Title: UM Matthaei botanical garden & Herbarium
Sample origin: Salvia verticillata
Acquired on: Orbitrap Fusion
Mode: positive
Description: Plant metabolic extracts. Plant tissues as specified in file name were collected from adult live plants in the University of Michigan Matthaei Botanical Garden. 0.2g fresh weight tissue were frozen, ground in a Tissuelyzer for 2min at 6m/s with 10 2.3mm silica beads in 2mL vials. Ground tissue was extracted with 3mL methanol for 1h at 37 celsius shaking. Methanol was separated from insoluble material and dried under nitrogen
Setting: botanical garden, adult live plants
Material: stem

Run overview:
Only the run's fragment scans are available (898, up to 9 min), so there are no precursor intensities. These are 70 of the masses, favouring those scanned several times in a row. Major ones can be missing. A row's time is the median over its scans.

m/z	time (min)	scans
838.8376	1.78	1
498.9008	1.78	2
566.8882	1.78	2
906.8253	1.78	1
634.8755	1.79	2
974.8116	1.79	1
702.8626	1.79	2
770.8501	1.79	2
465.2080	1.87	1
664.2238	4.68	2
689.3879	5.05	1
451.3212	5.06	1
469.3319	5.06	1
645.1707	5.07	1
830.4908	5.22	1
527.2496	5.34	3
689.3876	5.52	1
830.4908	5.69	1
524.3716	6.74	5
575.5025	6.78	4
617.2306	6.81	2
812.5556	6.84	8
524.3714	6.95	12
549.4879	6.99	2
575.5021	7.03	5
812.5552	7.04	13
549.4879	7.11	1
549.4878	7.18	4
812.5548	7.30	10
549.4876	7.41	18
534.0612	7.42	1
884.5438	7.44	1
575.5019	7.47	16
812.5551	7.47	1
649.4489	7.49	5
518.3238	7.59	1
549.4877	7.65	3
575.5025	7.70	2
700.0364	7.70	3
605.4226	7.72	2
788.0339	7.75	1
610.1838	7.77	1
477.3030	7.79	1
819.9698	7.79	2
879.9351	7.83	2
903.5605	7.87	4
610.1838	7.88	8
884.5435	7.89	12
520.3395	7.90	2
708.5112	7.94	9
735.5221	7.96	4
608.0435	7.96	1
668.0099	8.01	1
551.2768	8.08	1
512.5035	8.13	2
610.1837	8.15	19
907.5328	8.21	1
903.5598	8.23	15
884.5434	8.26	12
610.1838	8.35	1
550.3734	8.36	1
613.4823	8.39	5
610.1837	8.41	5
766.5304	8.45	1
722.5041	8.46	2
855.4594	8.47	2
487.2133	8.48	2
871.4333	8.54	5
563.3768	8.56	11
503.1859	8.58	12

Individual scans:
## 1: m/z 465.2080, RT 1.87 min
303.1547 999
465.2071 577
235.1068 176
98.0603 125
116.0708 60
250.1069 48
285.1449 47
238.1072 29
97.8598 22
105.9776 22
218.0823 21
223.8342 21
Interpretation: [M+H]+ of C19H32N2O11; a weak lead is COC1=C(NC(CCC(N)=O)COC2OC(CO)C(O)C(O)C2O)CC(O)(CO)CC1=O or something close to it. (p = 0.51).
Peak assignments: 98.0603 C5H8NO+; 116.0708 C5H10NO2+; 235.1068 C12H15N2O3+; 250.1069 C13H16NO4+; 285.1449 C13H21N2O5+ loss of C6H12O6; 303.1547 C13H23N2O6+ loss of C6H10O5; 465.2071 C19H33N2O11+ precursor
Ranked candidates for C19H32N2O11 [M+H]+: COC1=C(NC(CCC(N)=O)COC2OC(CO)C(O)C(O)C2O)CC(O)(CO)CC1=O, p=38%; COC1=C(NC(CCC(N)=O)COC2C(CO)OC(O)C(O)C2O)CC(O)(CO)CC1=O, p=18%; COC1=C(NC(CO)CCC(N)=O)CC(CO)(OC2C(CO)OC(O)C(O)C2O)CC1=O, p=3%; something else, p=41%

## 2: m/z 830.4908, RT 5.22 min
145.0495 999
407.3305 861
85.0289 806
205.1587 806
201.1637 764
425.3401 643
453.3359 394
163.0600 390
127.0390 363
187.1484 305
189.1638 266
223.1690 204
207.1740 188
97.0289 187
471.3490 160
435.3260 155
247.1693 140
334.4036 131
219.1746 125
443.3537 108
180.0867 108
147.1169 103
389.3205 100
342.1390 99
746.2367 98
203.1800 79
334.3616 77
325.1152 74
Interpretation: [M+NH4]+ of C42H68O15; a weak lead is CC1(C)CCC2(C(=O)OC3OC(CO)C(O)C(O)C3OC3OC(CO)C(O)C(O)C3O)CCC3(C)C(=CCC4C5(C)CC(O)C(O)C(C)(C)C5CCC43C)C2C1O or something close to it. (p = 0.52). Likely class: Prenol lipids.
Peak assignments: 85.0289 C4H5O2+; 97.0289 C5H5O2+; 127.0390 C6H7O3+; 145.0495 C6H9O4+; 147.1169 C11H15+; 163.0600 C6H11O5+; 180.0867 C6H14NO5+; 187.1484 C14H19+; 189.1638 C14H21+; 201.1637 C15H21+; 203.1800 C15H23+; 205.1587 C14H21O+; 207.1740 C14H23O+; 219.1746 C15H23O+; 223.1690 C14H23O2+; 247.1693 C16H23O2+; 342.1390 C12H24NO10+; 389.3205 C29H41+; 407.3305 C29H43O+; 425.3401 C29H45O2+; 435.3260 C30H43O2+; 443.3537 C29H47O3+; 453.3359 C30H45O3+; 471.3490 C30H47O4+
Ranked candidates for C42H68O15 [M+NH4]+: CC1(C)CCC2(C(=O)OC3OC(CO)C(O)C(O)C3OC3OC(CO)C(O)C(O)C3O)CCC3(C)C(=CCC4C5(C)CC(O)C(O)C(C)(C)C5CCC43C)C2C1O, p=33%; CC1(C)CCC2(C(=O)OC3OC(COC4OC(CO)C(O)C(O)C4O)C(O)C(O)C3O)CCC3(C)C(=CCC4C5(C)CC(O)C(O)C(C)(C)C5CCC43C)C2C1O, p=3%; something else, p=64%

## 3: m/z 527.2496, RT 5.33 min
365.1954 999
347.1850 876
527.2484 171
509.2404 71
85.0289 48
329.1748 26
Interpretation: C26H39O11+; most likely C26H38O11 as [M+H]+. No structure assigned. (p = 0.82).
Peak assignments: 85.0289 C4H5O2+; 347.1850 C20H27O5+ loss of C6H12O6; 365.1954 C20H29O6+ loss of C6H10O5; 509.2404 C26H37O10+ loss of H2O; 527.2484 C26H39O11+ precursor

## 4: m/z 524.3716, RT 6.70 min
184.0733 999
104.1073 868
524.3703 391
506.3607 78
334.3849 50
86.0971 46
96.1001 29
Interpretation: LPC 18:0, C26H54NO7P, [M+H]+; lysophosphatidylcholine by its class-specific fragments. Branching and the place of the chain on the backbone are not determined.
Peak assignments: 86.0971 C5H12N+; 104.1073 C5H14NO+; 184.0733 C5H15NO4P+; 506.3607 C26H53NO6P+ loss of H2O; 524.3703 C26H55NO7P+ precursor

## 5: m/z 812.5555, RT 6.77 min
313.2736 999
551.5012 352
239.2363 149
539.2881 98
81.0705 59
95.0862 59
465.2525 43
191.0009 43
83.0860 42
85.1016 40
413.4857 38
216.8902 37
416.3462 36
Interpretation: [M+NH4]+ of SQDG 16:0_16:0, C41H78O12S (rule-based lipid annotation).
Peak assignments: 81.0705 C6H9+; 83.0860 C6H11+; 85.1016 C6H13+; 95.0862 C7H11+; 191.0009 C6H7O5S+; 239.2363 C16H31O+; 313.2736 C19H37O3+; 465.2525 C22H41O8S+; 539.2881 C25H47O10S+; 551.5012 C35H67O4+

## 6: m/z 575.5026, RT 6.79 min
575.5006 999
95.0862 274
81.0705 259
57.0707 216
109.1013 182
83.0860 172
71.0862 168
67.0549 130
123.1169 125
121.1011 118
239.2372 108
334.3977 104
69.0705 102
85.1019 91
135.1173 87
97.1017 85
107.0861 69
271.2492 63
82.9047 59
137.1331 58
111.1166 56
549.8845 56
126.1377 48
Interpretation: C37H67O4+; most likely C37H68O5 as [M+H-H2O]+. No structure assigned. (p = 0.91). Likely class: Glycerolipids.
Peak assignments: 57.0707 C4H9+; 67.0549 C5H7+; 69.0705 C5H9+; 71.0862 C5H11+; 81.0705 C6H9+; 83.0860 C6H11+; 85.1019 C6H13+; 95.0862 C7H11+; 97.1017 C7H13+; 107.0861 C8H11+; 109.1013 C8H13+; 111.1166 C8H15+; 121.1011 C9H13+; 123.1169 C9H15+; 135.1173 C10H15+; 137.1331 C10H17+; 239.2372 C16H31O+; 575.5006 C37H67O4+ precursor

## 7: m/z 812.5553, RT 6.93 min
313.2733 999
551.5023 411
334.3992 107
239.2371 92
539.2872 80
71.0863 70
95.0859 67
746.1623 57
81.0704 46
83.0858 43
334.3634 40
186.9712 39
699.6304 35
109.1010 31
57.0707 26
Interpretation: SQDG 16:0_16:0, C41H78O12S, [M+NH4]+; sulfoquinovosyldiacylglycerol by its class-specific fragments. The spectrum gives chain length, not branching or attachment site.
Peak assignments: 71.0863 C5H11+; 81.0704 C6H9+; 83.0858 C6H11+; 95.0859 C7H11+; 239.2371 C16H31O+; 313.2733 C19H37O3+; 539.2872 C25H47O10S+; 551.5023 C35H67O4+

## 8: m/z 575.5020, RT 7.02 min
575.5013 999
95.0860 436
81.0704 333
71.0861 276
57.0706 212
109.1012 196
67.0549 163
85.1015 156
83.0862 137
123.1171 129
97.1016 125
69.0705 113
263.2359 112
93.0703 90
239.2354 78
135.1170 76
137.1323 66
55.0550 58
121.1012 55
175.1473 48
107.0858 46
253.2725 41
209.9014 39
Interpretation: C37H67O4+; most likely C37H68O5 as [M+H-H2O]+. No structure assigned. (p = 0.94). Likely class: Glycerolipids.
Peak assignments: 55.0550 C4H7+; 57.0706 C4H9+; 67.0549 C5H7+; 69.0705 C5H9+; 71.0861 C5H11+; 81.0704 C6H9+; 83.0862 C6H11+; 85.1015 C6H13+; 93.0703 C7H9+; 95.0860 C7H11+; 97.1016 C7H13+; 107.0858 C8H11+; 109.1012 C8H13+; 121.1012 C9H13+; 123.1171 C9H15+; 135.1170 C10H15+; 137.1323 C10H17+; 263.2359 C18H31O+; 575.5013 C37H67O4+ precursor

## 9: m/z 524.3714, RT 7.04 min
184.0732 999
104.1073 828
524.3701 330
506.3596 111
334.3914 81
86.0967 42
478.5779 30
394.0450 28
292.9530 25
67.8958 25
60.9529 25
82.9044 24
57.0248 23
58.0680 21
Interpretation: LPC 18:0, C26H54NO7P, [M+H]+; lysophosphatidylcholine by its class-specific fragments.
Peak assignments: 86.0967 C5H12N+; 104.1073 C5H14NO+; 184.0732 C5H15NO4P+; 506.3596 C26H53NO6P+ loss of H2O; 524.3701 C26H55NO7P+ precursor

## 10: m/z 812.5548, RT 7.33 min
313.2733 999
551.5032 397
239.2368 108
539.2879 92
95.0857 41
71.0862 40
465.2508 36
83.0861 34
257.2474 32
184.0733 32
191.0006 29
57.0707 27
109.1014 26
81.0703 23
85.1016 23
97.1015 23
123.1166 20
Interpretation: SQDG 16:0_16:0, C41H78O12S, [M+NH4]+; sulfoquinovosyldiacylglycerol by its class-specific fragments. The spectrum gives chain length, not branching or attachment site.
Peak assignments: 71.0862 C5H11+; 95.0857 C7H11+; 239.2368 C16H31O+; 313.2733 C19H37O3+; 539.2879 C25H47O10S+; 551.5032 C35H67O4+

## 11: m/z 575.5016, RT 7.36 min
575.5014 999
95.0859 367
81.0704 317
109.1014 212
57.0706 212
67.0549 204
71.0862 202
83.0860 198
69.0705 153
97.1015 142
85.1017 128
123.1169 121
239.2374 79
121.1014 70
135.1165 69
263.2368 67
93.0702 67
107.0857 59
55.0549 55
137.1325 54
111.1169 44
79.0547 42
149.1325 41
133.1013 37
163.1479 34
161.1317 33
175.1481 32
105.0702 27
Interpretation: C37H67O4+; most likely C37H68O5 as [M+H-H2O]+. No structure assigned. (p = 0.95). Likely class: Glycerolipids.
Peak assignments: 55.0549 C4H7+; 57.0706 C4H9+; 67.0549 C5H7+; 69.0705 C5H9+; 71.0862 C5H11+; 79.0547 C6H7+; 81.0704 C6H9+; 83.0860 C6H11+; 85.1017 C6H13+; 93.0702 C7H9+; 95.0859 C7H11+; 97.1015 C7H13+; 105.0702 C8H9+; 107.0857 C8H11+; 109.1014 C8H13+; 111.1169 C8H15+; 121.1014 C9H13+; 123.1169 C9H15+; 133.1013 C10H13+; 135.1165 C10H15+; 137.1325 C10H17+; 149.1325 C11H17+; 161.1317 C12H17+; 163.1479 C12H19+; 175.1481 C13H19+; 239.2374 C16H31O+; 263.2368 C18H31O+; 575.5014 C37H67O4+ precursor

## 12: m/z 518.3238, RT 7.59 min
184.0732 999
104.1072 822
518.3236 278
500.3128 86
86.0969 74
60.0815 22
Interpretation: Lipid: LPC 18:3 (C26H48NO7P, [M+H]+). The chain is known only by its carbons and double bonds.
Peak assignments: 86.0969 C5H12N+; 104.1072 C5H14NO+; 184.0732 C5H15NO4P+; 500.3128 C26H47NO6P+ loss of H2O; 518.3236 C26H49NO7P+ precursor

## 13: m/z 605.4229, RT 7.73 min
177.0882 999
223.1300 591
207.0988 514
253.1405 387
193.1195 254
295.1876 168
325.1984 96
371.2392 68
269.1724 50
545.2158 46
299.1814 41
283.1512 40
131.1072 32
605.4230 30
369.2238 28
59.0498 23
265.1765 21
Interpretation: [M+Na]+ of C30H62O10; a weak lead is Polidocanol, CCCCCCCCCCCCOCCOCCOCCOCCOCCOCCOCCOCCOCCO or something close to it. Another ion of the same compound would help confirm this. (p = 0.65).
Peak assignments: 269.1724 C13H26NaO4+; 371.2392 C18H36NaO6+; 605.4230 C30H62NaO10+ precursor

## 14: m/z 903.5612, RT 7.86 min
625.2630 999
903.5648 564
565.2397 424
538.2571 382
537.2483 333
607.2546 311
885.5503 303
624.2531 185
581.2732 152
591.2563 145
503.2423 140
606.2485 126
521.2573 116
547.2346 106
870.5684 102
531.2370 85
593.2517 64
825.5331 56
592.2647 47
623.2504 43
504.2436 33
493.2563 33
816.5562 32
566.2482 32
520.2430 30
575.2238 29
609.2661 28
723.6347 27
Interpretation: [M+H]+ of C55H74N4O7; a weak lead is C=Cc1c(C)c2cc3nc(c4c5nc(cc6[nH]c(cc1[nH]2)c(C)c6CC)C(C)=C5C(=O)OC4(O)C(=O)OC)C(CCC(=O)OCC=C(C)CCCC(C)CCCC(C)CCCC(C)C)C3C or something close to it. (p = 0.61). Likely class: Tetrapyrroles and derivatives.
Peak assignments: 521.2573 C32H33N4O3+; 537.2483 C32H33N4O4+; 547.2346 C33H31N4O4+; 593.2517 C37H37O7+; 606.2485 C37H36NO7+; 607.2546 C35H35N4O6+; 623.2504 C35H35N4O7+; 625.2630 C35H37N4O7+; 825.5331 C53H69N4O4+ loss of C2H6O3; 885.5503 C55H73N4O6+ loss of H2O; 903.5648 C55H75N4O7+ precursor

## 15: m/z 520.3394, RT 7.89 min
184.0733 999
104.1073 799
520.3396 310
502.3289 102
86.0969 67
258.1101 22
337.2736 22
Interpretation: LPC 18:2, C26H50NO7P, [M+H]+; lysophosphatidylcholine by its class-specific fragments. The chain is known only by its carbons and double bonds.
Peak assignments: 86.0969 C5H12N+; 104.1073 C5H14NO+; 184.0733 C5H15NO4P+; 502.3289 C26H49NO6P+ loss of H2O; 520.3396 C26H51NO7P+ precursor

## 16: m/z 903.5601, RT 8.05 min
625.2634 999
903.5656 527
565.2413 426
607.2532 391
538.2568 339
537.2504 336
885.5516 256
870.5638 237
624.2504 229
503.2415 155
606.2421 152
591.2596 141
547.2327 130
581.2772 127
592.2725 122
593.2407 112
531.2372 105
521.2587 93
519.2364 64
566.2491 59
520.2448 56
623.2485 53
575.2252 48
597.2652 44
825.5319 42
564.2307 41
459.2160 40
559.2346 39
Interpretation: [M+H]+ of C55H74N4O7; a weak lead is C=Cc1c(C)c2cc3nc(c4c5nc(cc6[nH]c(cc1[nH]2)c(C)c6CC)C(C)=C5C(=O)OC4(O)C(=O)OC)C(CCC(=O)OCC=C(C)CCCC(C)CCCC(C)CCCC(C)C)C3C or something close to it. (p = 0.60). Likely class: Tetrapyrroles and derivatives.
Peak assignments: 519.2364 C31H35O7+; 520.2448 C29H34N3O6+; 537.2504 C32H33N4O4+; 547.2327 C33H31N4O4+; 581.2772 C34H37N4O5+; 591.2596 C35H35N4O5+; 592.2725 C37H38NO6+; 593.2407 C34H33N4O6+; 607.2532 C35H35N4O6+; 623.2485 C35H35N4O7+; 625.2634 C35H37N4O7+; 825.5319 C53H69N4O4+ loss of C2H6O3; 885.5516 C55H73N4O6+ loss of H2O; 903.5656 C55H75N4O7+ precursor

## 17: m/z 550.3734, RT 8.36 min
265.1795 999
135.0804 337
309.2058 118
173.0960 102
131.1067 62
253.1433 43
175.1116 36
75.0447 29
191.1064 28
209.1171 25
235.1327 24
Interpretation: Tentatively CCCCOCCOCC(O)COc1ccc(C(C)(C)c2ccc(OCC(O)COCCCC)cc2)cc1 (C31H48O7, [M+NH4]+). (p = 0.65).
Peak assignments: 131.1067 C7H15O2+; 135.0804 C9H11O+; 173.0960 C12H13O+; 253.1433 C14H21O4+; 265.1795 C16H25O3+; 309.2058 C18H29O4+
Ranked candidates for C31H48O7 [M+NH4]+: CCCCOCCOCC(O)COc1ccc(C(C)(C)c2ccc(OCC(O)COCCCC)cc2)cc1, p=65%; CC(C)COCCOCC(O)COc1ccc(C(C)(C)c2ccc(OCC(O)COCC(C)C)cc2)cc1 (in silico), p=3%; something else, p=32%

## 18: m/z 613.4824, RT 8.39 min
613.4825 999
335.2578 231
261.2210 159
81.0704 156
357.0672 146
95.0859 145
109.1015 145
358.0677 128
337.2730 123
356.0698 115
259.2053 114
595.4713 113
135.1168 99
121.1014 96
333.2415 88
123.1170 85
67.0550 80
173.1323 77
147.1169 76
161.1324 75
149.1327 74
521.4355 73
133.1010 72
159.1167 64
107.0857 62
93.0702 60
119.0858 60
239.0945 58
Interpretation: C39H65O5+; most likely C39H64O5 as [M+H]+. No structure assigned. (p = 0.95). Likely class: Glycerolipids.
Peak assignments: 67.0550 C5H7+; 81.0704 C6H9+; 93.0702 C7H9+; 95.0859 C7H11+; 107.0857 C8H11+; 109.1015 C8H13+; 119.0858 C9H11+; 121.1014 C9H13+; 123.1170 C9H15+; 133.1010 C10H13+; 135.1168 C10H15+; 147.1169 C11H15+; 149.1327 C11H17+; 159.1167 C12H15+; 161.1324 C12H17+; 173.1323 C13H17+; 259.2053 C18H27O+; 261.2210 C18H29O+; 333.2415 C21H33O3+; 335.2578 C21H35O3+; 337.2730 C21H37O3+; 521.4355 C36H57O2+ loss of C3H8O3; 595.4713 C39H63O4+ loss of H2O; 613.4825 C39H65O5+ precursor

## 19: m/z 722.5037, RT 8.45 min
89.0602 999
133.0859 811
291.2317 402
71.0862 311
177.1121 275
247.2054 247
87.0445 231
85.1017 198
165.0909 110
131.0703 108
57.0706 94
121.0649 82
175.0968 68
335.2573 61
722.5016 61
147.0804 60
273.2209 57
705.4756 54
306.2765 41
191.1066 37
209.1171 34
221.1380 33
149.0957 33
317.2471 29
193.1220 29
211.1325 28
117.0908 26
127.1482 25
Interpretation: [M+NH4]+ of C37H68O12; a weak lead is CCCCCCCCCc1ccc(OCCOCCOCCOCCOCCOCCOCCOCCOCCOCCOCCO)cc1 or something close to it. (p = 0.52). Likely class: Phenol ethers.
Peak assignments: 57.0706 C4H9+; 71.0862 C5H11+; 85.1017 C6H13+; 87.0445 C4H7O2+; 89.0602 C4H9O2+; 121.0649 C8H9O+; 131.0703 C6H11O3+; 133.0859 C6H13O3+; 147.0804 C10H11O+; 165.0909 C10H13O2+; 175.0968 C8H15O4+; 177.1121 C8H17O4+; 247.2054 C17H27O+; 273.2209 C19H29O+; 291.2317 C19H31O2+; 335.2573 C21H35O3+; 705.4756 C37H69O12+ loss of NH3; 722.5016 C37H72NO12+ precursor
Ranked candidates for C37H68O12 [M+NH4]+: CCCCCCCCCc1ccc(OCCOCCOCCOCCOCCOCCOCCOCCOCCOCCOCCO)cc1, p=37%; CCCCCCC(C)(C)c1ccc(OCCOCCOCCOCCOCCOCCOCCOCCOCCOCCOCCO)cc1, p=11%; CCC(C)CCC(CC)c1ccc(OCCOCCOCCOCCOCCOCCOCCOCCOCCOCCOCCO)cc1, p=6%; something else, p=46%

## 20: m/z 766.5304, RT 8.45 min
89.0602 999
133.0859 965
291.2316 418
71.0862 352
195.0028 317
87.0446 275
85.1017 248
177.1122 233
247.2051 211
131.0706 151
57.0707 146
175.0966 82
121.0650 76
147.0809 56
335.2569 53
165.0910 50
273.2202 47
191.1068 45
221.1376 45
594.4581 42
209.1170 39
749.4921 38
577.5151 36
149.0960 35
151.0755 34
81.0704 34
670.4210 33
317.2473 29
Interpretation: [M+NH4]+ of C39H72O13; a weak lead is CCCCCCCCCc1ccc(OCCOCCOCCOCCOCCOCCOCCOCCOCCOCCOCCOCCO)cc1 or something close to it. (p = 0.52).
Peak assignments: 57.0707 C4H9+; 71.0862 C5H11+; 85.1017 C6H13+; 87.0446 C4H7O2+; 89.0602 C4H9O2+; 121.0650 C8H9O+; 131.0706 C6H11O3+; 133.0859 C6H13O3+; 147.0809 C10H11O+; 165.0910 C10H13O2+; 175.0966 C8H15O4+; 177.1122 C8H17O4+; 191.1068 C12H15O2+; 221.1376 C10H21O5+; 247.2051 C17H27O+; 273.2202 C19H29O+; 291.2316 C19H31O2+; 335.2569 C21H35O3+; 594.4581 C31H64NO9+ loss of C8H12O4
Ranked candidates for C39H72O13 [M+NH4]+: CCCCCCCCCc1ccc(OCCOCCOCCOCCOCCOCCOCCOCCOCCOCCOCCOCCO)cc1, p=33%; CCCCCCC(C)(C)c1ccc(OCCOCCOCCOCCOCCOCCOCCOCCOCCOCCOCCOCCO)cc1, p=4%; something else, p=63%

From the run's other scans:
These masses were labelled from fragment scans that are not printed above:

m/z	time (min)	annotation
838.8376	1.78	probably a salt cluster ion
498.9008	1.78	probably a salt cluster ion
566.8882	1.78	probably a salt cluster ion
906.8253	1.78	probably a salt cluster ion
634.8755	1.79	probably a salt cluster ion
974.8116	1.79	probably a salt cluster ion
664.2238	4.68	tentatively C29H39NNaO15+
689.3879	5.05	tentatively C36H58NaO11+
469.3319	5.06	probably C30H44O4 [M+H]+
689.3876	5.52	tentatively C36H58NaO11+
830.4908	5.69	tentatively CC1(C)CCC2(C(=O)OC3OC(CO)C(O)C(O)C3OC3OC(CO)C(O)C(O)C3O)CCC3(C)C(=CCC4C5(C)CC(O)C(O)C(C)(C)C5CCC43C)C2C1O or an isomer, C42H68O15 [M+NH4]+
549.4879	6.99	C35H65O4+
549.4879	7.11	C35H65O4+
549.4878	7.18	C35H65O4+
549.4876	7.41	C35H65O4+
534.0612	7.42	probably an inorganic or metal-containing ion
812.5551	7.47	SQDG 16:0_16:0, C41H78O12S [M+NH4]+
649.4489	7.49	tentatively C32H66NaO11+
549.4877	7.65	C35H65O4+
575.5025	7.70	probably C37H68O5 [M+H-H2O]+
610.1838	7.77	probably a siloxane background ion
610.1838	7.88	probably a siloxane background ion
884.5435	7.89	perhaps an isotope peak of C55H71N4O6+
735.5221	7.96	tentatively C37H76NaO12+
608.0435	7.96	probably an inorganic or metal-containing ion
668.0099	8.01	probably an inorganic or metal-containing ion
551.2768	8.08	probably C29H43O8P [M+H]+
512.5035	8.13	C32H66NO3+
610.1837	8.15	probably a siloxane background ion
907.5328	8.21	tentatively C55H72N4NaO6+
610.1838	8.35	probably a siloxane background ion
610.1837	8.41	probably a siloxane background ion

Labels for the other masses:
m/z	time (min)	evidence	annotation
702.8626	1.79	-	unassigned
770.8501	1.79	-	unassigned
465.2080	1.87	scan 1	tentatively COC1=C(NC(CCC(N)=O)COC2OC(CO)C(O)C(O)C2O)CC(O)(CO)CC1=O or an isomer, C19H32N2O11 [M+H]+
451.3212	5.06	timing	probably [M+H-H2O]+ of the molecule that gives 469.3319 (C30H44O4)
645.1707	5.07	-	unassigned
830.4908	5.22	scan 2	tentatively CC1(C)CCC2(C(=O)OC3OC(CO)C(O)C(O)C3OC3OC(CO)C(O)C(O)C3O)CCC3(C)C(=CCC4C5(C)CC(O)C(O)C(C)(C)C5CCC43C)C2C1O or an isomer, C42H68O15 [M+NH4]+
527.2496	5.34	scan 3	probably C26H38O11 [M+H]+
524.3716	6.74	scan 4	LPC 18:0, C26H54NO7P [M+H]+
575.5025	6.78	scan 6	probably C37H68O5 [M+H-H2O]+
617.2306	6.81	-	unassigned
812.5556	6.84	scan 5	SQDG 16:0_16:0, C41H78O12S [M+NH4]+
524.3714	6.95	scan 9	LPC 18:0, C26H54NO7P [M+H]+
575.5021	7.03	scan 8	probably C37H68O5 [M+H-H2O]+
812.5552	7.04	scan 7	SQDG 16:0_16:0, C41H78O12S [M+NH4]+
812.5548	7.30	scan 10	SQDG 16:0_16:0, C41H78O12S [M+NH4]+
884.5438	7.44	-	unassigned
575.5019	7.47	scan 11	probably C37H68O5 [M+H-H2O]+
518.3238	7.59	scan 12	LPC 18:3, C26H48NO7P [M+H]+
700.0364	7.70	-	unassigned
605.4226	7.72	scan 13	tentatively Polidocanol or an isomer, C30H62O10 [M+Na]+, usually a lab contaminant
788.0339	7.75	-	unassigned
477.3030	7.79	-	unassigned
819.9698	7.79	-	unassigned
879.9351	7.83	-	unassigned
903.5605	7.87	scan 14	tentatively C=Cc1c(C)c2cc3nc(c4c5nc(cc6[nH]c(cc1[nH]2)c(C)c6CC)C(C)=C5C(=O)OC4(O)C(=O)OC)C(CCC(=O)OCC=C(C)CCCC(C)CCCC(C)CCCC(C)C)C3C or an isomer, C55H74N4O7 [M+H]+
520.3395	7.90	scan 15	LPC 18:2, C26H50NO7P [M+H]+
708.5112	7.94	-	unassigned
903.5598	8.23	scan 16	tentatively C=Cc1c(C)c2cc3nc(c4c5nc(cc6[nH]c(cc1[nH]2)c(C)c6CC)C(C)=C5C(=O)OC4(O)C(=O)OC)C(CCC(=O)OCC=C(C)CCCC(C)CCCC(C)CCCC(C)C)C3C or an isomer, C55H74N4O7 [M+H]+
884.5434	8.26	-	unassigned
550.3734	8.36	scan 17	tentatively CCCCOCCOCC(O)COc1ccc(C(C)(C)c2ccc(OCC(O)COCCCC)cc2)cc1, C31H48O7 [M+NH4]+, usually a lab contaminant
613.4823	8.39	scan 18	probably C39H64O5 [M+H]+
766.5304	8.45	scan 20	tentatively CCCCCCCCCc1ccc(OCCOCCOCCOCCOCCOCCOCCOCCOCCOCCOCCOCCO)cc1 or an isomer, C39H72O13 [M+NH4]+, usually a lab contaminant
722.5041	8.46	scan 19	tentatively CCCCCCCCCc1ccc(OCCOCCOCCOCCOCCOCCOCCOCCOCCOCCOCCO)cc1 or an isomer, C37H68O12 [M+NH4]+, usually a lab contaminant
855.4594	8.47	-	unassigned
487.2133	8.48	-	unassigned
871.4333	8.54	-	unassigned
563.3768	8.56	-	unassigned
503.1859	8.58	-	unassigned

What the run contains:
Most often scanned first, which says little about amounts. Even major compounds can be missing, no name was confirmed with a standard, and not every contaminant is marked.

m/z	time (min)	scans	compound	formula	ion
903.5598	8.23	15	tentatively C=Cc1c(C)c2cc3nc(c4c5nc(cc6[nH]c(cc1[nH]2)c(C)c6CC)C(C)=C5C(=O)OC4(O)C(=O)OC)C(CCC(=O)OCC=C(C)CCCC(C)CCCC(C)CCCC(C)C)C3C or an isomer	C55H74N4O7	[M+H]+
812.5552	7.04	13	SQDG 16:0_16:0	C41H78O12S	[M+NH4]+
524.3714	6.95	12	LPC 18:0	C26H54NO7P	[M+H]+
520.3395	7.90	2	LPC 18:2	C26H50NO7P	[M+H]+
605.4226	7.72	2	tentatively Polidocanol or an isomer, usually a lab contaminant	C30H62O10	[M+Na]+
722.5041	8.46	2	tentatively CCCCCCCCCc1ccc(OCCOCCOCCOCCOCCOCCOCCOCCOCCOCCOCCO)cc1 or an isomer, usually a lab contaminant	C37H68O12	[M+NH4]+
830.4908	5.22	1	tentatively CC1(C)CCC2(C(=O)OC3OC(CO)C(O)C(O)C3OC3OC(CO)C(O)C(O)C3O)CCC3(C)C(=CCC4C5(C)CC(O)C(O)C(C)(C)C5CCC43C)C2C1O or an isomer	C42H68O15	[M+NH4]+
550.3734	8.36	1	tentatively CCCCOCCOCC(O)COc1ccc(C(C)(C)c2ccc(OCC(O)COCCCC)cc2)cc1, usually a lab contaminant	C31H48O7	[M+NH4]+
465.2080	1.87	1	tentatively COC1=C(NC(CCC(N)=O)COC2OC(CO)C(O)C(O)C2O)CC(O)(CO)CC1=O or an isomer	C19H32N2O11	[M+H]+
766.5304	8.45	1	tentatively CCCCCCCCCc1ccc(OCCOCCOCCOCCOCCOCCOCCOCCOCCOCCOCCOCCO)cc1 or an isomer, usually a lab contaminant	C39H72O13	[M+NH4]+
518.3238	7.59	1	LPC 18:3	C26H48NO7P	[M+H]+